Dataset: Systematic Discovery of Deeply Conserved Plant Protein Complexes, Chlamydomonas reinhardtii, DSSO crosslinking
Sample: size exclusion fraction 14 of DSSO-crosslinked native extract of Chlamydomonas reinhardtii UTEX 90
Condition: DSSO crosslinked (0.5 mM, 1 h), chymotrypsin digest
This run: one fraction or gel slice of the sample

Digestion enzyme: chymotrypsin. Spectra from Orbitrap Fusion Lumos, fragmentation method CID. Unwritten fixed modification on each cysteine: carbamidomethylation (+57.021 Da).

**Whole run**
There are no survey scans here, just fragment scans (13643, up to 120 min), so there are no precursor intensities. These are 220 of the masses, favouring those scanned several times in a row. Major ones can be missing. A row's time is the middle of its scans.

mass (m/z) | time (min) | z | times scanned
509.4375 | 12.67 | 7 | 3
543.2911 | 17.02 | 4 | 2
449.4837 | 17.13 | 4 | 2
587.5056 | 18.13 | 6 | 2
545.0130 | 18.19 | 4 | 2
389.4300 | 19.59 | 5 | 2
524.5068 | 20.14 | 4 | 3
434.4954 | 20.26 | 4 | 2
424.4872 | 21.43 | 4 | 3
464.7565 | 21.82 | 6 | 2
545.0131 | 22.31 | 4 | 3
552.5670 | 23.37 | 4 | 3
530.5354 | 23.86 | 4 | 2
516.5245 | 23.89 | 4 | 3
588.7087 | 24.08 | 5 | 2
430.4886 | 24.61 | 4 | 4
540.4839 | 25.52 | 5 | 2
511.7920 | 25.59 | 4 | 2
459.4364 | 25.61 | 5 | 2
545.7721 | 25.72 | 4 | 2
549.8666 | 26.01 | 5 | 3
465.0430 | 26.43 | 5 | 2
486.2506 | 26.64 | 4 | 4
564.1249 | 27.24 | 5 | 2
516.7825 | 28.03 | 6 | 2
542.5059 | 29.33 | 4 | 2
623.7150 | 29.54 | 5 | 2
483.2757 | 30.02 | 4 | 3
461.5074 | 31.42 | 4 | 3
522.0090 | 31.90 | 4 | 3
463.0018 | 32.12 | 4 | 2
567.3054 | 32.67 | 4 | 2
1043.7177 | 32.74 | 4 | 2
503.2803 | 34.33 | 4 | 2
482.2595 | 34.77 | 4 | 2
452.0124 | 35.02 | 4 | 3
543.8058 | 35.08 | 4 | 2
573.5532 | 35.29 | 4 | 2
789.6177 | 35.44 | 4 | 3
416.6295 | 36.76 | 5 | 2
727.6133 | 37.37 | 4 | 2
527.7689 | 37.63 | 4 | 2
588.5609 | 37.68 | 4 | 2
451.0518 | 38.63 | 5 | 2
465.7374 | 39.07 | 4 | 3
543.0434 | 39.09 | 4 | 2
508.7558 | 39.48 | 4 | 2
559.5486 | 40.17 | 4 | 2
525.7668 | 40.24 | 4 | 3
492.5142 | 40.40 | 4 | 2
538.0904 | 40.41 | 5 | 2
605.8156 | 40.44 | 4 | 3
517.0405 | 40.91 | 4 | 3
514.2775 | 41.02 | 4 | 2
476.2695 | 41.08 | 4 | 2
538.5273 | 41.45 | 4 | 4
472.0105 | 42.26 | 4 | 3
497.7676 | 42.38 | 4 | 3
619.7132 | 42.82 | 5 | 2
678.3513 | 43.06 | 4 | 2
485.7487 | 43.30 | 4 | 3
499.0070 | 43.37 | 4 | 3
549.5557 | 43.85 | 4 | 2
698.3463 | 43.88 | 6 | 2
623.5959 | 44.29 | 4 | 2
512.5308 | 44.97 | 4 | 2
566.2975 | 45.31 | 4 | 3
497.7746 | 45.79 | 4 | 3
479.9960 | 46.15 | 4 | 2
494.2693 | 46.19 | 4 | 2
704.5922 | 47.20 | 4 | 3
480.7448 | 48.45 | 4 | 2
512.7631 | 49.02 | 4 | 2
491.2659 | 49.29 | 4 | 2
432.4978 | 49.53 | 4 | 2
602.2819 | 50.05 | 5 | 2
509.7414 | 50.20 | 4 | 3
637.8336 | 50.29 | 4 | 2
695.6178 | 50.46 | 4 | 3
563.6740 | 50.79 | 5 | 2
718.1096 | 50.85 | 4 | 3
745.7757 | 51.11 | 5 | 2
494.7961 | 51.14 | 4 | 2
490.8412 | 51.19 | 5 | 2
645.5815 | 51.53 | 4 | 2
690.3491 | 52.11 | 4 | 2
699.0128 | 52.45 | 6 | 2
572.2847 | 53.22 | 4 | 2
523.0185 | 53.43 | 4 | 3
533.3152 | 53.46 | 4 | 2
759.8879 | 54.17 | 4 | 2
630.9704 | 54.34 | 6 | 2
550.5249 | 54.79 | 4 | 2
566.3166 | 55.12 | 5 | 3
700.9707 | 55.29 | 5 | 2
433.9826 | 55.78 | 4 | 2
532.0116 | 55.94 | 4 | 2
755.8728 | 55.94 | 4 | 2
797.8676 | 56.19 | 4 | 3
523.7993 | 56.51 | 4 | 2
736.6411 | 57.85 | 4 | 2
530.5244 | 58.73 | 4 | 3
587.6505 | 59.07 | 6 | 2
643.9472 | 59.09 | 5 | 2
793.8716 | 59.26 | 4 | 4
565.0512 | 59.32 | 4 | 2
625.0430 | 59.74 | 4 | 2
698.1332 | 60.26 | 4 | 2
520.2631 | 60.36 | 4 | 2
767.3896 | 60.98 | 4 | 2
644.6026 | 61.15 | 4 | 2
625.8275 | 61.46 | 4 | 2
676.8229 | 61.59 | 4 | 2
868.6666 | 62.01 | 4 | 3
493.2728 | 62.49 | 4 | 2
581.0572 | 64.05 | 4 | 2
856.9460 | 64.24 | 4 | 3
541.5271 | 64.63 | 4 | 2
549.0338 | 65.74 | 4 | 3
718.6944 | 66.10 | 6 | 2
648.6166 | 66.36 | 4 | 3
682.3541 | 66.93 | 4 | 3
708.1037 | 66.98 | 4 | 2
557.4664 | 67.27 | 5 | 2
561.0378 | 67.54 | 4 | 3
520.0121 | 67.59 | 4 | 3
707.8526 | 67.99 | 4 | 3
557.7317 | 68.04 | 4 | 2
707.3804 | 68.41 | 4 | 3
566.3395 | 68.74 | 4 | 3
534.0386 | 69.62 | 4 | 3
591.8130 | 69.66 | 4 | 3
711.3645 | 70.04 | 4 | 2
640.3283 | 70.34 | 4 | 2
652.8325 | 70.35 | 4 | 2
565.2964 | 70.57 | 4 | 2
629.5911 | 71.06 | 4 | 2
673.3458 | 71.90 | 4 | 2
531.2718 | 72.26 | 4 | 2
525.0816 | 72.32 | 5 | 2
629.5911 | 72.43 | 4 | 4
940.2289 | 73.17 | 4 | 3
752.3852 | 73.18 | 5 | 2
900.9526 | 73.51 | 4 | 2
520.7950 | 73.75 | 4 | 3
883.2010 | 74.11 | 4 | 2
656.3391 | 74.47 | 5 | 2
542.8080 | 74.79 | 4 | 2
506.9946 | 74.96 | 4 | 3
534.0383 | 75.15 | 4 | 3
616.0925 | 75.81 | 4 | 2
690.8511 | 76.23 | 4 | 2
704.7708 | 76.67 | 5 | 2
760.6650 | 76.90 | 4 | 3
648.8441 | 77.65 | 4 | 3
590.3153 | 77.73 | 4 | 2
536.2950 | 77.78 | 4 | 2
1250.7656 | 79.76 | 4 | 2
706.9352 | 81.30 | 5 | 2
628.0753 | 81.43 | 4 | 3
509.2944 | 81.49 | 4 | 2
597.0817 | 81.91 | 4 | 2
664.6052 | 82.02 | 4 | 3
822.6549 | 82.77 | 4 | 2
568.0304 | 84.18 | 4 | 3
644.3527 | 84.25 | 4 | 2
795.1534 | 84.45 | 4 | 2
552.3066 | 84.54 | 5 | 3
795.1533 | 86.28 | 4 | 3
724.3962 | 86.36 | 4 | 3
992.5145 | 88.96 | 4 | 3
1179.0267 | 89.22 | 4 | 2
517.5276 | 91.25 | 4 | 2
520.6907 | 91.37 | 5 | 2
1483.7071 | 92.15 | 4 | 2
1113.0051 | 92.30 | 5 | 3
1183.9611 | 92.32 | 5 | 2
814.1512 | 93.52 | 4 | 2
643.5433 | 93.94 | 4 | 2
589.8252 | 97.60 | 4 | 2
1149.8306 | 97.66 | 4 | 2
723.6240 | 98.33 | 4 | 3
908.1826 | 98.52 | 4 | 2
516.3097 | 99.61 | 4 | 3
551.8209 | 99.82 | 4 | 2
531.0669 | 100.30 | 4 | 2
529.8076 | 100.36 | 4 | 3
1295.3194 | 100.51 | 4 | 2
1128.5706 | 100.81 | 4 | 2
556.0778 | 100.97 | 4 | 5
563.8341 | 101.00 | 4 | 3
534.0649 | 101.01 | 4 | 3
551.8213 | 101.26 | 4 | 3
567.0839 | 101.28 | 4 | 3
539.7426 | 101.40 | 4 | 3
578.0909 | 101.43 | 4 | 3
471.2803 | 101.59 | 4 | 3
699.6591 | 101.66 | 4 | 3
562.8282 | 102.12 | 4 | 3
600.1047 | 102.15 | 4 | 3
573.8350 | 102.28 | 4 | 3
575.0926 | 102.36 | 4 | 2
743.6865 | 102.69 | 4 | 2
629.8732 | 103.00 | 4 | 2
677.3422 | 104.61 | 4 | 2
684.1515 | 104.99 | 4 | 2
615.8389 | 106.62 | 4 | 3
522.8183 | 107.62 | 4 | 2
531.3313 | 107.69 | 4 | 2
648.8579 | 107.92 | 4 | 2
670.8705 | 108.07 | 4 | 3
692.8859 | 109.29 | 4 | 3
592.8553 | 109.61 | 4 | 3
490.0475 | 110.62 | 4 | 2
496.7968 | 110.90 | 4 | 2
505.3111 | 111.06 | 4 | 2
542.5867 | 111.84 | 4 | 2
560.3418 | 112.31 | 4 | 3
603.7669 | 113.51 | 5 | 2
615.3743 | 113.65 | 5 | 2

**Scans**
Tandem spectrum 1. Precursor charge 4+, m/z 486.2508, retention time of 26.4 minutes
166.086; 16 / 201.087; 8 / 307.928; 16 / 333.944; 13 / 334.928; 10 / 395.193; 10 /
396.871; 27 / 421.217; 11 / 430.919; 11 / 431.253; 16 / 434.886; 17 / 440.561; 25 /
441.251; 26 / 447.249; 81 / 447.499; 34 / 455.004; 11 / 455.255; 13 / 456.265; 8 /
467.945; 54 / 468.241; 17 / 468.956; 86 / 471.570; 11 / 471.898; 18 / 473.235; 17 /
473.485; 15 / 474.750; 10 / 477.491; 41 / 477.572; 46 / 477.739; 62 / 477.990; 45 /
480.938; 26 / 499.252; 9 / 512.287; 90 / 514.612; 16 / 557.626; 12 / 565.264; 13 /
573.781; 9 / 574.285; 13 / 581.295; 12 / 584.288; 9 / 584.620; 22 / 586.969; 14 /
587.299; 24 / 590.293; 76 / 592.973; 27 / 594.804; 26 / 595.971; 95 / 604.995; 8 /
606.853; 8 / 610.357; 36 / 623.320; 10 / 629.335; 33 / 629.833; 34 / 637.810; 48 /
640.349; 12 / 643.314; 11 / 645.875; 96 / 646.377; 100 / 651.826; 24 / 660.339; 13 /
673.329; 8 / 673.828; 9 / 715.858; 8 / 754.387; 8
Labelled peaks: 166.086: y1 +F, 441.251: y3 +KF, 512.287: y4 +A, 640.349: y5 +Q, 754.387: y6 +N, 565.264: y9++ +YPD, 643.314: y10++ +R, 514.612: y12+++ +KK, 557.626: y13+++ +E, 595.971: y14+++ +D, 594.804: b10++, 396.871: b10+++, 651.826: b11++ +N, 434.886: b11+++, 715.858: b12++ +Q, 477.572: b12+++, 592.973: b15+++ +AKF, 623.320: y5-NH3
Best match: GVDEKKRYPDNQAKFF
Est. probability: 99%

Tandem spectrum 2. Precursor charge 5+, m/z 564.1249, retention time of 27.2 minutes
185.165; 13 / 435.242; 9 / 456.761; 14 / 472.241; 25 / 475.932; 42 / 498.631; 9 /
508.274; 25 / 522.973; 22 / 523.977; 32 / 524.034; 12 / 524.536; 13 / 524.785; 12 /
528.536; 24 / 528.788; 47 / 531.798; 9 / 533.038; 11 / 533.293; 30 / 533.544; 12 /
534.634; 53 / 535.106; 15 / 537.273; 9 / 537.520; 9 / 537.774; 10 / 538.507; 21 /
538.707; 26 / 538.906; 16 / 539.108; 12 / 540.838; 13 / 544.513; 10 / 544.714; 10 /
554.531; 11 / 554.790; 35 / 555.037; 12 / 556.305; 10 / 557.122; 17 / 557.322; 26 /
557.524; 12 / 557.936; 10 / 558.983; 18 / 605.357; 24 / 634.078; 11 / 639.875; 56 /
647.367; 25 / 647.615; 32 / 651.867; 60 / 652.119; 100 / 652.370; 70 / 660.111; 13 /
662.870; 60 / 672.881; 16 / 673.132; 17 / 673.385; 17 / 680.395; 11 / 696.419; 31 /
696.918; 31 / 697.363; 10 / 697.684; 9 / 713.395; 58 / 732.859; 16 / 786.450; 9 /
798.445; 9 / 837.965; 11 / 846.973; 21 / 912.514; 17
Labelled peaks: 540.838: y9++, 605.357: y10++ +E, 662.870: y11++ +D, 713.395: y12++ +T, 475.932: y12+++, 798.445: y14++ +GL, 846.973: y15++ +P, 639.875: b12++, 696.419: b13++ +L, 837.965: y15-H2O++, 185.165: a2, 696.918: b13++ isotope
Best match: VIVKKGEQELPGLTDEEKPRIRGPK
Est. probability: 90%

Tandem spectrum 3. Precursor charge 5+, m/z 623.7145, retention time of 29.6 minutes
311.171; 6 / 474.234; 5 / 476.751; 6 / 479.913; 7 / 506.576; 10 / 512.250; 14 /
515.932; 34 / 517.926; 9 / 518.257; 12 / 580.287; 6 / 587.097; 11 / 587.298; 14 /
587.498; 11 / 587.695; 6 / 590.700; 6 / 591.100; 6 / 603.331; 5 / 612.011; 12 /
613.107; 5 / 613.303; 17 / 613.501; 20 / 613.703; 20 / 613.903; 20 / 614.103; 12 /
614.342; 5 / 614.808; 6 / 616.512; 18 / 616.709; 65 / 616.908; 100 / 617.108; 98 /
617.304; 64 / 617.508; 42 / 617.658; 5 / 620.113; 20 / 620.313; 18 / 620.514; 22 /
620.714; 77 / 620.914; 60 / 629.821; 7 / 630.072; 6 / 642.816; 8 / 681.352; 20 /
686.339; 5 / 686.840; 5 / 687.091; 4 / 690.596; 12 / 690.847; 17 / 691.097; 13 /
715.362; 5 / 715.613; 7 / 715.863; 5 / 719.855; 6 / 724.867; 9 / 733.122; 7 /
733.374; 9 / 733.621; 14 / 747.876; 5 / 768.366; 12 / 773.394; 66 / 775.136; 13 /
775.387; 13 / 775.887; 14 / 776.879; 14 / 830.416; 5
Labelled peaks: 681.352: y12++, 724.867: y13++ +S, 773.394: y14++ +P, 515.932: y14+++, 830.416: y15++ +N, 715.863: y13-H2O++, 476.751: b10-H2O++, 719.855: b14-NH3++, 776.879: b15-NH3++, 620.113: p-H2O^5, 620.313: p-NH3^5, 620.514: p-NH3^5 isotope, 620.714: p-NH3^5 2nd isotope, 620.914: p-NH3^5 3rd isotope
Best match: QGAVGRTTQAKNENNPSGQGRWPVKSAEF
Est. probability: 60%

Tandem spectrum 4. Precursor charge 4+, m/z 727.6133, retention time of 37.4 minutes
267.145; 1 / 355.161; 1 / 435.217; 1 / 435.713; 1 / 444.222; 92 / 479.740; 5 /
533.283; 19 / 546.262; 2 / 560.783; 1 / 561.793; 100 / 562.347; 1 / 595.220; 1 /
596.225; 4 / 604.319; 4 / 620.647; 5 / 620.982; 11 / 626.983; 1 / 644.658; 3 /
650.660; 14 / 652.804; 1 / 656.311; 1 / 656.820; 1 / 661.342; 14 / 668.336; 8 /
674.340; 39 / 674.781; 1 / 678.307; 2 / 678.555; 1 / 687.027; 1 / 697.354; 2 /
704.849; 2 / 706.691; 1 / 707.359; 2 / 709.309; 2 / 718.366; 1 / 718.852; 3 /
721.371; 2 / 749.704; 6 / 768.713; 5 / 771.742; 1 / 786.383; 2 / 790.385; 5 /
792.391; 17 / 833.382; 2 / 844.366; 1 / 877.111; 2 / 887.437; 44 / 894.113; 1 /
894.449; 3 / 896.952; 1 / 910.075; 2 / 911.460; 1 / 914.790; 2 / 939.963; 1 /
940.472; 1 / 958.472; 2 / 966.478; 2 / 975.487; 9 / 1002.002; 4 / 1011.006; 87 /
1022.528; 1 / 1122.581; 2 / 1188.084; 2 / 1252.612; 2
Labelled peaks: 533.283: y4, 267.145: y4++, 604.319: y5 +A, 661.342: y6 +G, 790.385: y7 +E, 887.437: y8 +P, 444.222: y8++, 958.472: y9 +A, 479.740: y9++, 911.460: b19++, 939.963: b20++ +G, 626.983: b20+++, 975.487: b21++ +A, 650.660: b21+++, 1011.006: b22++ +A, 674.340: b22+++, 706.691: b23+++ +P, 749.704: b24+++ +E, 768.713: b25+++ +G, 1188.084: b26++ +A, 792.391: b26+++, 914.790: b29+++ +PRN, 435.217: y8-H2O++, 435.713: y8-NH3++, 940.472: y9-H2O, 966.478: b21-H2O++, 1002.002: b22-H2O++, 355.161: internal-EAGP
Best match: EVEAGPDGRSKAVNVTGPGGAAPEGAPRNF
Est. probability: 90%

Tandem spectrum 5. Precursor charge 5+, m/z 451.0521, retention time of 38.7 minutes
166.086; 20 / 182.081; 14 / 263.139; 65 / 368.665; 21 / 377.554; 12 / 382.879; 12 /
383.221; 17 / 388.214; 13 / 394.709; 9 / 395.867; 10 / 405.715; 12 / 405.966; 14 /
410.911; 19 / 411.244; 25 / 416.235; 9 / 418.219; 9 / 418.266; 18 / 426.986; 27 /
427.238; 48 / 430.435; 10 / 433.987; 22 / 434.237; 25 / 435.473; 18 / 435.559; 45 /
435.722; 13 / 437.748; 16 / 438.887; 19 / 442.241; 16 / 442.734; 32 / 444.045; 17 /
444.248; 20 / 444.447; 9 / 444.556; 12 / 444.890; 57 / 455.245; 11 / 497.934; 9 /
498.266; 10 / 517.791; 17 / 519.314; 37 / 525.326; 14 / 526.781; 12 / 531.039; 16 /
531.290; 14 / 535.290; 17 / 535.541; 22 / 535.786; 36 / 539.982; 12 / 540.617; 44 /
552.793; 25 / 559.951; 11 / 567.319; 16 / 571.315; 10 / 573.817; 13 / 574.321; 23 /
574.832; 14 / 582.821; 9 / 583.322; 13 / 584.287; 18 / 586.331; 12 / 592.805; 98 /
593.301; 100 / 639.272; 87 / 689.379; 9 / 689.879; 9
Labelled peaks: 418.266: y4, 519.314: y5 +T, 517.791: y9++, 383.221: y10+++ +L, 689.379: y12++ +TE, 418.219: b3 +RNF, 388.214: b7++, 437.748: b8++ +V, 552.793: b10++ +TE, 497.934: b13+++ +LHH, 540.617: b14+++ +Q, 498.266: b13+++ isotope, 689.879: y12++ isotope
Best match: RNFKASAVTELHHQLTASKL
Est. probability: 90%

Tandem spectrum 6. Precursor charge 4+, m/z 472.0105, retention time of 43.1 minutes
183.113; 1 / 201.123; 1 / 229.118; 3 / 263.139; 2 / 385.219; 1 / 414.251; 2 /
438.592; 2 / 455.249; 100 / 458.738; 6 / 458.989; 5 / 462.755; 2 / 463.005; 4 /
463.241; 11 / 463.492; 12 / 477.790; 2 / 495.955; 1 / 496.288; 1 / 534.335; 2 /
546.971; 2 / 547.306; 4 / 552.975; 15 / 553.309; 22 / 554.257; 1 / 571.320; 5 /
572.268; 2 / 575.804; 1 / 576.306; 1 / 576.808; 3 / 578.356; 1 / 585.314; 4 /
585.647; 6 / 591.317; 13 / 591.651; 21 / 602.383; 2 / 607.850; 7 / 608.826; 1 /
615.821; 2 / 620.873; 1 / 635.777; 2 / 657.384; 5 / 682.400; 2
Labelled peaks: 385.219: y3 +THK, 571.320: y5 +SV, 477.790: y9++, 534.335: y10++ +L, 607.850: y11++ +M(ox), 657.384: y12++ +V, 438.592: y12+++, 495.955: y14+++ +TA, 552.975: y16+++ +GN, 591.317: y17+++ +D, 229.118: b2 +LD, 572.268: b6, 553.309: y5-H2O, 554.257: b6-H2O, 201.123: a2, 496.288: y14+++ isotope, 591.651: y17+++ isotope
Best match: LDGNTAVM(ox)LGKVVSVTHK
Est. probability: 99%

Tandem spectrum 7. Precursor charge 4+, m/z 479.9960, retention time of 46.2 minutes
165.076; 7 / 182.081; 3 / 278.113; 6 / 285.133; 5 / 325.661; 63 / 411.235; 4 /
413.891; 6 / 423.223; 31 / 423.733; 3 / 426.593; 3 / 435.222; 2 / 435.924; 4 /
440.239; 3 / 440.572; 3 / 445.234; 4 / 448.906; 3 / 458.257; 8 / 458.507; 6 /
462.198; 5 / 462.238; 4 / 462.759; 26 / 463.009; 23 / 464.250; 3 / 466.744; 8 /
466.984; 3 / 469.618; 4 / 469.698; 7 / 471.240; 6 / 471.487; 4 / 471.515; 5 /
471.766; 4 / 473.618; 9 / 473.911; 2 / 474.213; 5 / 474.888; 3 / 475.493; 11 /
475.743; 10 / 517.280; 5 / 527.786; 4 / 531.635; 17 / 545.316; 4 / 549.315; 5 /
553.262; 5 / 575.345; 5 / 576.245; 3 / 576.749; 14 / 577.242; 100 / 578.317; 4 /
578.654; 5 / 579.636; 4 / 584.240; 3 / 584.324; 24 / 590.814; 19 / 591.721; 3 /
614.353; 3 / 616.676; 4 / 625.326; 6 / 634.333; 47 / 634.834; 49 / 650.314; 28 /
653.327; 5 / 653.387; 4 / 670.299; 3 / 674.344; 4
Labelled peaks: 182.081: y1 +Y, 553.262: y4 +NEK, 650.314: y5 +P, 325.661: y5++, 517.280: b9++, 590.814: b10++ +F, 634.333: b11++ +S, 423.223: b11+++, 674.344: b6-H2O, 625.326: b11-H2O++, 475.493: p-H2O++++, 475.743: p-NH3++++, 634.834: b11++ isotope
Best match: GHQNVRLIDFSPNEKY
Est. probability: 90%

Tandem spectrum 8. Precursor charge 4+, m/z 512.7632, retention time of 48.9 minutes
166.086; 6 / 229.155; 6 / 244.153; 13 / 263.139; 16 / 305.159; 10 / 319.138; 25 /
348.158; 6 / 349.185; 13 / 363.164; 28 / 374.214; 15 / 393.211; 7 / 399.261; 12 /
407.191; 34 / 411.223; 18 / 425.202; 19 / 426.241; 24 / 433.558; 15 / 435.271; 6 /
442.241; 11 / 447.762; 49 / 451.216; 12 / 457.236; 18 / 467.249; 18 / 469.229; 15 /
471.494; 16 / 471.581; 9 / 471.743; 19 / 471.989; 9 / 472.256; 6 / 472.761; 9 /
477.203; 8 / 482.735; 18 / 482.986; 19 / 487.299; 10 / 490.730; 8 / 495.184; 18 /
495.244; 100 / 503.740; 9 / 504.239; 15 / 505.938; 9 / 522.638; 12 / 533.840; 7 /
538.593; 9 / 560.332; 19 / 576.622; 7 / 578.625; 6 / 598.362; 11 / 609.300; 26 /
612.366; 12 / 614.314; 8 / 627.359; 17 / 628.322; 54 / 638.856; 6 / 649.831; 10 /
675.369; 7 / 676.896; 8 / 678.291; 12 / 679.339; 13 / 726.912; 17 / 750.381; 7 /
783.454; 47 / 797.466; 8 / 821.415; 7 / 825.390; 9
Labelled peaks: 166.086: y1 +F, 435.271: y3 +IR, 679.339: y5 +DE, 750.381: y6 +A, 821.415: y7 +A, 614.314: b13++, 649.831: b14++ +A, 433.558: b14+++, 457.236: b15+++ +A, 538.593: b17+++ +DE, 628.322: b19+++ +IR, 305.159: y2-NH3
Best match: ARHPGVDPSAPAAAADEIRF
Est. probability: 90%

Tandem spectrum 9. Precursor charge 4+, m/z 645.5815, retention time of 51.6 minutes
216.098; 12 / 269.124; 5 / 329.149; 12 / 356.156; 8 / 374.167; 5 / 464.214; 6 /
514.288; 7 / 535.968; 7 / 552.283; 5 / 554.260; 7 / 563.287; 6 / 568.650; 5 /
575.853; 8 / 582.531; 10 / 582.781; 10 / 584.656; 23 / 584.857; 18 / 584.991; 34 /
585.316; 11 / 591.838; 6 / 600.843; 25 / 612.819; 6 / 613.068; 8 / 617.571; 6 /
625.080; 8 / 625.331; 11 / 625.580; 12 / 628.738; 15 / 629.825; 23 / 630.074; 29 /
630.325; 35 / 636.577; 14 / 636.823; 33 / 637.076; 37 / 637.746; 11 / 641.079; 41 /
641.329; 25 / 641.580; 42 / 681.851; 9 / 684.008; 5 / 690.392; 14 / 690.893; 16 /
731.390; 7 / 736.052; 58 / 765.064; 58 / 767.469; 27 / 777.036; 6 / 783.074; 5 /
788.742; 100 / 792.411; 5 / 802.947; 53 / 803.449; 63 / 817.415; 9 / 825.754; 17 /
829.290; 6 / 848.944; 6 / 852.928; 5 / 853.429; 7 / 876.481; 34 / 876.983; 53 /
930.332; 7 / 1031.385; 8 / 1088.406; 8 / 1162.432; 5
Labelled peaks: 681.851: y12++, 731.390: y13++ +V, 817.415: y15++ +GD, 852.928: y16++ +A, 736.052: y20+++, 765.064: y21+++ +S, 788.742: y22+++ +A, 216.098: b2 +NT, 374.167: b4 +AS, 792.411: b23+++, 585.316: y5-NH3, 269.124: b3-H2O, 356.156: b4-H2O, 641.079: p-H2O++++, 641.329: p-NH3++++, 641.580: p-NH3++++ isotope, 853.429: y16++ isotope
Best match: NTASPIYKAGDVM(ox)NIKSGNAAVRW
Est. probability: 90%

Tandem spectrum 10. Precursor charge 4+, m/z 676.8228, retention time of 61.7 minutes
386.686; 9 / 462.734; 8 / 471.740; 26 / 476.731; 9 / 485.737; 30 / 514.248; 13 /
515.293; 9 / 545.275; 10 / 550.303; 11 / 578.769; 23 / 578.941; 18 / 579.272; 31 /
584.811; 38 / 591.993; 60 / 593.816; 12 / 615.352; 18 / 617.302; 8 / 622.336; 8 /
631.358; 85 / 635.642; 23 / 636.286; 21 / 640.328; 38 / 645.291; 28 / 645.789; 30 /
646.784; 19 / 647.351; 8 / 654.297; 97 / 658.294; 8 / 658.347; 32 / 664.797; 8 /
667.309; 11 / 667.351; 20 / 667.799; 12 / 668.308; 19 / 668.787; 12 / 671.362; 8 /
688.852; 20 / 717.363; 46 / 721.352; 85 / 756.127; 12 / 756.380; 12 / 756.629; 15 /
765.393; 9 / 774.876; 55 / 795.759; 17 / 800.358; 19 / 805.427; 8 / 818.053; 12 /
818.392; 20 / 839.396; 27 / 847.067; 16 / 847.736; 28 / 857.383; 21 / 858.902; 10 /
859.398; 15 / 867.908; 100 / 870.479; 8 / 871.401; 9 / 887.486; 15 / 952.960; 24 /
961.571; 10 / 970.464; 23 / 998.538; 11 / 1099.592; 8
Labelled peaks: 640.328: y11++, 688.852: y12++ +P, 717.363: y13++ +G, 774.876: y14++ +D, 839.396: y15++ +E, 867.908: y16++ +G, 578.941: y16+++, 952.960: y18++ +GL, 635.642: y18+++, 800.358: b7, 857.383: b8 +G, 970.464: b9 +L, 485.737: b9++, 514.248: b10++ +G, 578.769: b11++ +E, 636.286: b12++ +D, 664.797: b13++ +G, 818.053: b23+++, 847.067: b24+++ +S, 858.902: y16-H2O++, 859.398: y16-NH3++, 476.731: b9-H2O++, 579.272: y16+++ isotope, 818.392: b23+++ isotope
Best match: VM(ox)THDSIGLGEDGPTHQPIEHLASF
Est. probability: 90%

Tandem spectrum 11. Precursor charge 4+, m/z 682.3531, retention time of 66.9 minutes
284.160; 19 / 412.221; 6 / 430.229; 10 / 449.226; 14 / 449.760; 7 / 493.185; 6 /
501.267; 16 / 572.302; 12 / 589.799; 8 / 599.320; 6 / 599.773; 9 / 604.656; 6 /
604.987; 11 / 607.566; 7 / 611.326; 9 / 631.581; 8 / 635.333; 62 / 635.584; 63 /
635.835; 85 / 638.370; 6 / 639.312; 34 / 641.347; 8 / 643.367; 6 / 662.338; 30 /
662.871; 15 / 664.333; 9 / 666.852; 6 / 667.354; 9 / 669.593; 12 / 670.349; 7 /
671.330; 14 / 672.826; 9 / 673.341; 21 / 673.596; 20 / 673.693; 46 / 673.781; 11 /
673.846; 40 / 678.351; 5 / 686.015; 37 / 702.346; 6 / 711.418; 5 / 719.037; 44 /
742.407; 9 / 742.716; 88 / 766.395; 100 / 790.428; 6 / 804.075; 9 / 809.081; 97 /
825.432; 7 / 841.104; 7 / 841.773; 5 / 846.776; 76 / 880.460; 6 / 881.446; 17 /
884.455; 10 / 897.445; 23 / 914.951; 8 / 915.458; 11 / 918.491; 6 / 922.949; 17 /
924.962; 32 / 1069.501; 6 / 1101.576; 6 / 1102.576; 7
Labelled peaks: 897.445: y7, 449.226: y7++, 662.871: y11++, 914.951: y15++, 662.338: y16+++ +R, 719.037: y18+++ +VA, 742.716: y19+++ +A, 766.395: y20+++ +A, 809.081: y21+++ +Q, 846.776: y22+++ +L, 635.333: y22++++, 880.460: y23+++ +T, 430.229: b4, 501.267: b5 +A, 572.302: b6 +A, 742.407: b8 +VA, 449.760: b9++ +R, 686.015: b19+++, 284.160: b3-H2O, 412.221: b4-H2O, 635.584: y22++++ isotope, 635.835: y22++++ 2nd isotope, 915.458: y15++ isotope
Best match: STLQAAVARNM(ox)NESLKVPEFRVSY
Est. probability: 90%

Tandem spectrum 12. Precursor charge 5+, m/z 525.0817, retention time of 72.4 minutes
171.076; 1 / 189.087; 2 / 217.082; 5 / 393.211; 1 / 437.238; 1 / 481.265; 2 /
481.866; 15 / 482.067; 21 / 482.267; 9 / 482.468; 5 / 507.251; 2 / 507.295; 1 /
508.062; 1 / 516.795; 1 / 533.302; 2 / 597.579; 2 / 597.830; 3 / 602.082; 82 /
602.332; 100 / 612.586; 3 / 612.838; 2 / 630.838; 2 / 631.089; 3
Labelled peaks: 533.302: y5, 481.866: y22^5, 217.082: b2 +TD, 481.265: b13+++, 189.087: a2, 482.067: y22^5 isotope, 482.267: y22^5 2nd isotope, 482.468: y22^5 3rd isotope
Best match: TDPAERESVKKSIDAFVKSVTGEK
Est. probability: 60%

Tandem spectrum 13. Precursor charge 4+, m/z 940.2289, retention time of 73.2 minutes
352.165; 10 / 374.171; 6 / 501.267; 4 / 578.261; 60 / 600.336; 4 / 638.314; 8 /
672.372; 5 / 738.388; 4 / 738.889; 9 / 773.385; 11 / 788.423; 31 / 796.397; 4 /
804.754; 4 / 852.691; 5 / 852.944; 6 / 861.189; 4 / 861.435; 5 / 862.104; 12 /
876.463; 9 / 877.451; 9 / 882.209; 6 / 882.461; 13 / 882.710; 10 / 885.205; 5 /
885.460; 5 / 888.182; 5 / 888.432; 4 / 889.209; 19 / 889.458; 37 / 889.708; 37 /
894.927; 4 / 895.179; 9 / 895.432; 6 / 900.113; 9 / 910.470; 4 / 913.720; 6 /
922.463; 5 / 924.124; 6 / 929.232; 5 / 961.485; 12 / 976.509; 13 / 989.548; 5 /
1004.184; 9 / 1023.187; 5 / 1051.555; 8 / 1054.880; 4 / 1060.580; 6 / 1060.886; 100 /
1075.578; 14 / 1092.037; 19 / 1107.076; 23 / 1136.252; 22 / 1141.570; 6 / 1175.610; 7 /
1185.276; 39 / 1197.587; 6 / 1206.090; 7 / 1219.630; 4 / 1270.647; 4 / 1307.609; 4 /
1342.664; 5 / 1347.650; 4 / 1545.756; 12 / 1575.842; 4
Labelled peaks: 352.165: y2 +FW, 578.261: y4 +PE, 876.463: y7 +KGI, 989.548: y8 +I, 1060.580: y9 +A, 1175.610: y10 +D, 1347.650: y12 +GD, 1545.756: y14 +PT, 773.385: y14++, 1092.037: y20++, 1141.570: y21++ +V, 1206.090: y22++ +E, 976.509: b8, 1075.578: b9 +V, 1219.630: b11 +GS, 738.889: b13++ +KE, 1575.842: b14 +V, 788.423: b14++, 1107.076: b20++, 738.388: b20+++, 900.113: b25+++, 961.485: b27+++ +AI, 1004.184: b28+++ +K, 1023.187: b29+++ +G, 1060.886: b30+++ +I, 1136.252: b32+++ +PE, 1185.276: b33+++ +F, 1197.587: y22-NH3++, 374.171: b3-H2O, 638.314: internal-PPKEGE
Best match: YVERSEIVVGSKEVPPKEGEPTGDDAIKGIPEFW
Est. probability: 99%

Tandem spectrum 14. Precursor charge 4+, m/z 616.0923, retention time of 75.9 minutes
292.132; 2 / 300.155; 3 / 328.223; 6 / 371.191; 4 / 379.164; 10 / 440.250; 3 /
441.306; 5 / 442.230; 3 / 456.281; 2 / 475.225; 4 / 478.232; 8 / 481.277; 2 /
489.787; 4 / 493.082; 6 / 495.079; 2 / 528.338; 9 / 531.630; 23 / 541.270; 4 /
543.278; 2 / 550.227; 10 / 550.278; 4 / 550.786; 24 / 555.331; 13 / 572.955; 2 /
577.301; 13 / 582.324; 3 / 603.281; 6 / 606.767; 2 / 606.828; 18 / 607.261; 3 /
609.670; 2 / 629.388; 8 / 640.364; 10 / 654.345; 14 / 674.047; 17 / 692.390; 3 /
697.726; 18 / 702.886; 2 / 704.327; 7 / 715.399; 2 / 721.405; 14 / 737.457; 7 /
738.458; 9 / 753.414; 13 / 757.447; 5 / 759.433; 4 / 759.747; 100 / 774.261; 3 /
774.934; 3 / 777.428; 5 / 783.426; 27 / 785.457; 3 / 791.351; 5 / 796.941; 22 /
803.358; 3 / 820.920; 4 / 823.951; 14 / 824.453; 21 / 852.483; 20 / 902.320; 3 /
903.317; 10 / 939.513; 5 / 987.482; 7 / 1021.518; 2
Labelled peaks: 774.934: y14++, 640.364: y18+++, 674.047: y19+++ +T, 697.726: y20+++ +A, 721.405: y21+++ +A, 759.747: y22+++ +D, 783.426: y23+++ +A, 300.155: b3 +IAD, 371.191: b4 +A, 442.230: b5 +A, 543.278: b6 +T
Best match: IADAATGTLVEIMPKSGGKLRSVF
Est. probability: 90%

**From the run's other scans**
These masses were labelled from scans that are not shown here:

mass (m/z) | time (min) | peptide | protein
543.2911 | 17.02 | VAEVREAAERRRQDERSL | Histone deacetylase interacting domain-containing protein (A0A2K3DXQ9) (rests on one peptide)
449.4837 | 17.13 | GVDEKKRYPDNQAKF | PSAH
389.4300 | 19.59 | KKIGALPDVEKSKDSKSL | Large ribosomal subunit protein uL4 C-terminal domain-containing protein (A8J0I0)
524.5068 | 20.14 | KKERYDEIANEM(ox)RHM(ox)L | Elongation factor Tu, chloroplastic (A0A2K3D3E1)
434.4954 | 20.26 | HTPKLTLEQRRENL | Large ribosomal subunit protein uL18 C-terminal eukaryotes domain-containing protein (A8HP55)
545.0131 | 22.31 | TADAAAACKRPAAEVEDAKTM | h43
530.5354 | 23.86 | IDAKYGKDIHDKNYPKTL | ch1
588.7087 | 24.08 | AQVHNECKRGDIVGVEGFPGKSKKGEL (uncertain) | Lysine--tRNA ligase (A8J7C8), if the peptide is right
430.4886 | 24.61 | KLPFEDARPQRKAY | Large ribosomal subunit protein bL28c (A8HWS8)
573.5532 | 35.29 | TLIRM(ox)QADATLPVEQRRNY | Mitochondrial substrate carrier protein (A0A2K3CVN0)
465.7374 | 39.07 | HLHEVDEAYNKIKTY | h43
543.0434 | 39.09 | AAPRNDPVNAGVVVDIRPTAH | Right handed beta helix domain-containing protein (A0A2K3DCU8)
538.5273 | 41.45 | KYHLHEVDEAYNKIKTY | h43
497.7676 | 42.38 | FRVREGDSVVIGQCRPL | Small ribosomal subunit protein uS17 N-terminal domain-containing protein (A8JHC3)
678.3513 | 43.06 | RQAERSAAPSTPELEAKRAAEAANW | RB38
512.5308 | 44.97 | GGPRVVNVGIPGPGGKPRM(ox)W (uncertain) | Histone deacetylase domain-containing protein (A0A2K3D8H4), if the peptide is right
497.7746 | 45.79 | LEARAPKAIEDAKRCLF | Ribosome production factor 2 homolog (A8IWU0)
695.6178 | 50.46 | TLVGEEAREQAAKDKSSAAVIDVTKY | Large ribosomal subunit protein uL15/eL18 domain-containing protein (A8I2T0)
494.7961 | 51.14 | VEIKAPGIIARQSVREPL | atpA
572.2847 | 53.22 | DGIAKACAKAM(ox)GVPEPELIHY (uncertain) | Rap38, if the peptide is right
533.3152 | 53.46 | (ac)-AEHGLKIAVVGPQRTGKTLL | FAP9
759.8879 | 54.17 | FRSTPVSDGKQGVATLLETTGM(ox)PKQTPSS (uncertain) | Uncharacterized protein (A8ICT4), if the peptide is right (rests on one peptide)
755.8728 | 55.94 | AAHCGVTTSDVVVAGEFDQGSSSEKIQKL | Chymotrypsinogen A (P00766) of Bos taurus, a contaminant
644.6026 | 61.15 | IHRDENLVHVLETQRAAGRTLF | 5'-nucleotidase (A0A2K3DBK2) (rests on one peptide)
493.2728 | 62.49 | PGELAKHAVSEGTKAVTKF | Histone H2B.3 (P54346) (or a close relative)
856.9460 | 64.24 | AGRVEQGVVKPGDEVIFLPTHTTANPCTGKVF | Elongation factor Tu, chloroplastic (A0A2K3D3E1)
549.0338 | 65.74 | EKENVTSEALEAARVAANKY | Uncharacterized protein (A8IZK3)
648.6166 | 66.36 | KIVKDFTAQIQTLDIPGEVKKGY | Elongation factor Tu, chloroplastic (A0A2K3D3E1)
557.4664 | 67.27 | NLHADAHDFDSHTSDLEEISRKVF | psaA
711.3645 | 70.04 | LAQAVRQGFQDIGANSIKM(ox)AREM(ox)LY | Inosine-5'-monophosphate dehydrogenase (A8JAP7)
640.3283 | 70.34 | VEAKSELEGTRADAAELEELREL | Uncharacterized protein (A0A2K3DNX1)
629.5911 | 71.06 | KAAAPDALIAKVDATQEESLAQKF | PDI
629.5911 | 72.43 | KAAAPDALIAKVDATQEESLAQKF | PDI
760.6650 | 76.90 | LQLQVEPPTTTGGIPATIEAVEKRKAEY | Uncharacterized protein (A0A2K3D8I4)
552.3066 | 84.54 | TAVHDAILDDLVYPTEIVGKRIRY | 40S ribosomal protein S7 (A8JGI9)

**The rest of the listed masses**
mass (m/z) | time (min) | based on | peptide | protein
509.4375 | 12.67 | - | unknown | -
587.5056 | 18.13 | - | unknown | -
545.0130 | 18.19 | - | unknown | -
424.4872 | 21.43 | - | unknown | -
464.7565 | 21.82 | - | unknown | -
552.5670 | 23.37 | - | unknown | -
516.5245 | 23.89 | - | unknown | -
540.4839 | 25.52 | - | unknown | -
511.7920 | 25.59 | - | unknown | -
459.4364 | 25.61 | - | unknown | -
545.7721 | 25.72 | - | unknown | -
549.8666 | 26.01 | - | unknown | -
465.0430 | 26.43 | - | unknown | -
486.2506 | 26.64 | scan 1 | GVDEKKRYPDNQAKFF | PSAH
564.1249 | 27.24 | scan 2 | VIVKKGEQELPGLTDEEKPRIRGPK | 40S ribosomal protein S6 (A8J1G8)
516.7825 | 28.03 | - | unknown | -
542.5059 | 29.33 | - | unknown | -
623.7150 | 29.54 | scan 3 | QGAVGRTTQAKNENNPSGQGRWPVKSAEF (uncertain) | Uncharacterized protein (A8HS59), if the peptide is right
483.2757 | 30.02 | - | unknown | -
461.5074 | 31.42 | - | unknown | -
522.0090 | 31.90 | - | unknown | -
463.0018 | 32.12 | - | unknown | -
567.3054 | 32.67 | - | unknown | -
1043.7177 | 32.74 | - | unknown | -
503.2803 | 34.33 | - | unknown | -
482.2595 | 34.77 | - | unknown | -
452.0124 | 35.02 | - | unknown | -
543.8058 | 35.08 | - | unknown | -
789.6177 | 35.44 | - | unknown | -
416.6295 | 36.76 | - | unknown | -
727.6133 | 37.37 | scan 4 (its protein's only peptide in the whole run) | EVEAGPDGRSKAVNVTGPGGAAPEGAPRNF | Nab1 (rests on one peptide)
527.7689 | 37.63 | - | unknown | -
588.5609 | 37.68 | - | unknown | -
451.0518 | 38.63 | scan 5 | RNFKASAVTELHHQLTASKL | h43
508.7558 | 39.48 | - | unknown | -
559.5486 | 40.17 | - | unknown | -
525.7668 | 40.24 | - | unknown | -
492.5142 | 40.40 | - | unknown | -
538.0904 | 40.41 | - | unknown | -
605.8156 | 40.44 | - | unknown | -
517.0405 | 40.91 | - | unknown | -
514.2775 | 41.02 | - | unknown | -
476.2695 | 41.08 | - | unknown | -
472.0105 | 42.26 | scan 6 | LDGNTAVM(ox)LGKVVSVTHK | Elongation factor Tu, chloroplastic (A0A2K3D3E1)
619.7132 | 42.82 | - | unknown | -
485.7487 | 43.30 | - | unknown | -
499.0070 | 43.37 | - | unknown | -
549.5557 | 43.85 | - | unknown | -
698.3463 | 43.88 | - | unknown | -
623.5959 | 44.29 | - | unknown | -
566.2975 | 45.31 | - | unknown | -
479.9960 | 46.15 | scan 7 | GHQNVRLIDFSPNEKY | Eukaryotic translation initiation factor 3 subunit B (A8IRV6)
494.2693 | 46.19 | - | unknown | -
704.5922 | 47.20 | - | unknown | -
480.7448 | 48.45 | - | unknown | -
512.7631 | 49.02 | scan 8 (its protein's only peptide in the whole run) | ARHPGVDPSAPAAAADEIRF | VPS10 domain-containing protein (A0A2K3CTL8) (rests on one peptide)
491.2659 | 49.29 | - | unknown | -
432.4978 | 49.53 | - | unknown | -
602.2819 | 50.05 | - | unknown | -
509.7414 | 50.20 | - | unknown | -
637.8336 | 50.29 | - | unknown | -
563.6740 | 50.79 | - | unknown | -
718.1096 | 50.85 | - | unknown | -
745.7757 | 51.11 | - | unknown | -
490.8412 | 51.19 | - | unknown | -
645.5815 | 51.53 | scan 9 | NTASPIYKAGDVM(ox)NIKSGNAAVRW | Uncharacterized protein (A0A2K3DCH9)
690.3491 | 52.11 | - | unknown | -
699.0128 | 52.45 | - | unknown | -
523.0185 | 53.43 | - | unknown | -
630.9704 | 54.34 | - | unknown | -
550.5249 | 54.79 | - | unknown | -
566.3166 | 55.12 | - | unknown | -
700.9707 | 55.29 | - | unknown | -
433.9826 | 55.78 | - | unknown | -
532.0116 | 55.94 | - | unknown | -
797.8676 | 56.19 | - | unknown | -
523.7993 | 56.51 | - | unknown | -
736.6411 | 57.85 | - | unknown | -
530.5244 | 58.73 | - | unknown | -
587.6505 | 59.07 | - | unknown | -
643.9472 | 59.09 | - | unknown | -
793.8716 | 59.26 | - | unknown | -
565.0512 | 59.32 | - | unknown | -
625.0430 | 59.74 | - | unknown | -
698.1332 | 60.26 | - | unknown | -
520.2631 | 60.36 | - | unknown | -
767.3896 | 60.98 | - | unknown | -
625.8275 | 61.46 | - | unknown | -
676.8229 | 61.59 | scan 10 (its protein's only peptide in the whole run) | VM(ox)THDSIGLGEDGPTHQPIEHLASF | transketolase (A8IAN1) (rests on one peptide)
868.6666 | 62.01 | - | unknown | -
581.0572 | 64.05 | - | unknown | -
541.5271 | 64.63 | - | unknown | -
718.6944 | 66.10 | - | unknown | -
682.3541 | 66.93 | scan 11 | STLQAAVARNM(ox)NESLKVPEFRVSY | Dihydrolipoamide acetyltransferase component of pyruvate dehydrogenase complex (A0A2K3DW88)
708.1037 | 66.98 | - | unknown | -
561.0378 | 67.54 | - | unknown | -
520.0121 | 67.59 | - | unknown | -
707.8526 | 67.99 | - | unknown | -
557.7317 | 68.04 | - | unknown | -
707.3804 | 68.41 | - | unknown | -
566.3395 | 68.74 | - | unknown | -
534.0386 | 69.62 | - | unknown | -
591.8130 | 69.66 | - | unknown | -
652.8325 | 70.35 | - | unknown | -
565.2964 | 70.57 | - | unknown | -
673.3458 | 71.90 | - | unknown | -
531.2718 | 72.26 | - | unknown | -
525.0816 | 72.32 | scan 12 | TDPAERESVKKSIDAFVKSVTGEK (uncertain) | Cyanobacterial aminoacyl-tRNA synthetase CAAD domain-containing protein (A8IAW5), if the peptide is right
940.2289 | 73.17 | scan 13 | YVERSEIVVGSKEVPPKEGEPTGDDAIKGIPEFW | Uncharacterized protein (A8J513)
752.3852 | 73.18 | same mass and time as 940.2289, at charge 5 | YVERSEIVVGSKEVPPKEGEPTGDDAIKGIPEFW | Uncharacterized protein (A8J513)
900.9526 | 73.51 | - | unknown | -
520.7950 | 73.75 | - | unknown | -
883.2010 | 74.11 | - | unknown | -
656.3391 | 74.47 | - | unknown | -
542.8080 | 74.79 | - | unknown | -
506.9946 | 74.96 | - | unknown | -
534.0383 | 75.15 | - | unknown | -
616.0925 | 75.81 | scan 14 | IADAATGTLVEIMPKSGGKLRSVF | 3-carboxymuconate cyclase (A0A2K3DMY6)
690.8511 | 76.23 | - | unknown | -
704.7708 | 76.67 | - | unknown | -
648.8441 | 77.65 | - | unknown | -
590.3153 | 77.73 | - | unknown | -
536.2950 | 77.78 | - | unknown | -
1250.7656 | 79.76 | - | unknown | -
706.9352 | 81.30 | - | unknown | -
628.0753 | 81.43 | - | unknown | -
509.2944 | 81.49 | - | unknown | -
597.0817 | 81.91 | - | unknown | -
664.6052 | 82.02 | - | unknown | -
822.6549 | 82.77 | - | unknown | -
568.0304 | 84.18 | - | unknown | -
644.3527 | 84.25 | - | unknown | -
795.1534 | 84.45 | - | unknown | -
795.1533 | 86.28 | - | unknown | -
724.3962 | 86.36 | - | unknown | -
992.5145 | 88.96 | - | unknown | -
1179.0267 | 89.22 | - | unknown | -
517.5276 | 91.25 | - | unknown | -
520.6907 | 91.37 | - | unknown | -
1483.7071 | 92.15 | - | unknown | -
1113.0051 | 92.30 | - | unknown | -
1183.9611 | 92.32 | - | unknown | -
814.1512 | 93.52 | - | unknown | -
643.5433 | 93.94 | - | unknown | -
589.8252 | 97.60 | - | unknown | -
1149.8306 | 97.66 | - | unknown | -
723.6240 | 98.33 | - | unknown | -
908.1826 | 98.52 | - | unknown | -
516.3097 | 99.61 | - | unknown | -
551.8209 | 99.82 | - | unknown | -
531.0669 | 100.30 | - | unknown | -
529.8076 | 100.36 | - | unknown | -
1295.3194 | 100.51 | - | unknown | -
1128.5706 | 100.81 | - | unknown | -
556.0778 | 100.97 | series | likely an ethoxylated polymer, in a series 44.026 Da apart in neutral mass | -
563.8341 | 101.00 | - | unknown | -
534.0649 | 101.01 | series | likely an ethoxylated polymer, in a series 44.026 Da apart in neutral mass | -
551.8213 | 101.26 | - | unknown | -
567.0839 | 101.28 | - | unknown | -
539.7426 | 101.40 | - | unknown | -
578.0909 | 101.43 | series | likely an ethoxylated polymer, in a series 44.026 Da apart in neutral mass | -
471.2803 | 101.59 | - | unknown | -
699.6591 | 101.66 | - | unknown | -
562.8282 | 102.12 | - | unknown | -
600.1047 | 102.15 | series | likely an ethoxylated polymer, in a series 44.026 Da apart in neutral mass | -
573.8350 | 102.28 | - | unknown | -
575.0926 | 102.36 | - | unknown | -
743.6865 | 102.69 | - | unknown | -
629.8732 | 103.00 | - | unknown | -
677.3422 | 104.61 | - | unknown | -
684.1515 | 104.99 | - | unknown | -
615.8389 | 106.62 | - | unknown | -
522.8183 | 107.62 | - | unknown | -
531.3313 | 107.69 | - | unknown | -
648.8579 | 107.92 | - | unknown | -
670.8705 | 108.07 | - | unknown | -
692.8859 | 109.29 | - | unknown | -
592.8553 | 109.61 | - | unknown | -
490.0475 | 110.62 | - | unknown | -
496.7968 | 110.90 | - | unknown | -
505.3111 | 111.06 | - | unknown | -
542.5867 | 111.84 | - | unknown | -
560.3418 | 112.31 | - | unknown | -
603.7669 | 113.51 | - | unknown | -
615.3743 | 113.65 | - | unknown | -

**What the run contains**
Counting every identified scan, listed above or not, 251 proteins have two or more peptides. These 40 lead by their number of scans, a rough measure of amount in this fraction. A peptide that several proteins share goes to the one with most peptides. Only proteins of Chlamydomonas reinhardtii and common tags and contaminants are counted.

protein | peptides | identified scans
Fe-assimilating protein 1 (h43, Q9LD42) | 19 | 46
Elongation factor Tu, chloroplastic (CHLRE_12g498600v5, A0A2K3D3E1) | 14 | 27
Protein disulfide-isomerase (PDI, O48949) | 13 | 19
Uncharacterized protein (CHLRE_09g392867v5, A0A2K3DCH9) | 13 | 18
Ribulose bisphosphate carboxylase large chain (rbcL, P00877) | 13 | 16
Uncharacterized protein (CHLRE_11g478800v5, A0A2K3D8I4) | 10 | 15
Coatomer subunit alpha (CHLRE_13g565850v5, A0A2K3CZA0) | 12 | 14
ATP synthase subunit alpha (atpA, Q96550) | 10 | 13
Coatomer subunit beta (CHLRE_04g217921v5, A0A2K3DTG4) | 11 | 12
Glyceraldehyde-3-phosphate dehydrogenase A, chloroplastic (GAPA, P50362) | 8 | 12
Mastigoneme-like protein (Q8LRM7) | 8 | 12
Calcium sensing receptor (CaS, Q75T33) | 7 | 12
Uncharacterized protein (CHLRE_01g040000v5, A8HMG7) | 7 | 12
Uncharacterized protein (CHLRE_09g416350v5, A8J513) | 4 | 12
Elongation factor 3 (CHLRE_04g222700v5, A8ISZ1) | 7 | 10
Inosine-5'-monophosphate dehydrogenase (CHLRE_14g614300v5, A8JAP7) | 7 | 10
Uncharacterized protein (CHLRE_07g352000v5, A0A2K3DLE7) | 7 | 10
Cyanobacterial aminoacyl-tRNA synthetase CAAD domain-containing protein (CHLRE_05g233950v5, A0A2K3DRS1) | 5 | 10
Heat shock protein 90B (HSP90B, A0A220IUF1) | 7 | 9
38 kDa RNA-binding protein (RB38, Q6EMK7) | 7 | 9
Geranylgeranyl diphosphate reductase, chloroplastic (CHLRE_01g050950v5, A8HNE8) | 5 | 9
Large ribosomal subunit protein bL28c (CHLRE_06g265800v5, A8HWS8) | 5 | 9
Uncharacterized protein (CHLRE_13g568900v5, A8HS59) | 5 | 9
Photosystem I reaction center subunit III, chloroplastic (PSAF, P12356) | 4 | 9
Photosystem I reaction center subunit VI, chloroplastic (PSAH, P13352) | 4 | 9
Uncharacterized protein (CHLRE_06g261450v5, A8HXE1) | 4 | 9
40S ribosomal protein S7 (CHLRE_12g498900v5, A8JGI9) | 3 | 9
Large ribosomal subunit protein uL15/eL18 domain-containing protein (CHLRE_02g115200v5, A8I2T0) | 3 | 9
Right handed beta helix domain-containing protein (CHLRE_09g401050v5, A0A2K3DCU8) | 7 | 8
Histone H2B.3 (P54346) (or a close relative) | 6 | 8
Ribosomal protein (CHLRE_02g088900v5, A8I8Z4) | 5 | 8
Phosphoglycerate mutase (CHLRE_06g293150v5, A0A2K3DQE1) | 4 | 8
Uncharacterized protein (CHLRE_06g272850v5, A8HVP7) | 4 | 8
Elongation factor Tu, chloroplastic (tufA, P17746) | 6 | 7
Alpha-2-macroglobulin domain-containing protein (CHLRE_16g677205v5, A0A2K3CVV5) | 6 | 7
Uncharacterized protein (CHLRE_10g417700v5, A8ID84) | 6 | 7
Lipoxygenase (CHLRE_12g512300v5, A0A2K3D2I6) | 5 | 7
Uncharacterized protein (CHLRE_09g388200v5, A8IZK3) | 5 | 7
60S ribosomal protein L13 (CHLRE_14g630100v5, A8IUV7) | 5 | 7
Eukaryotic translation initiation factor 2 subunit beta (CHLRE_12g531550v5, A0A2K3D4U8) | 4 | 7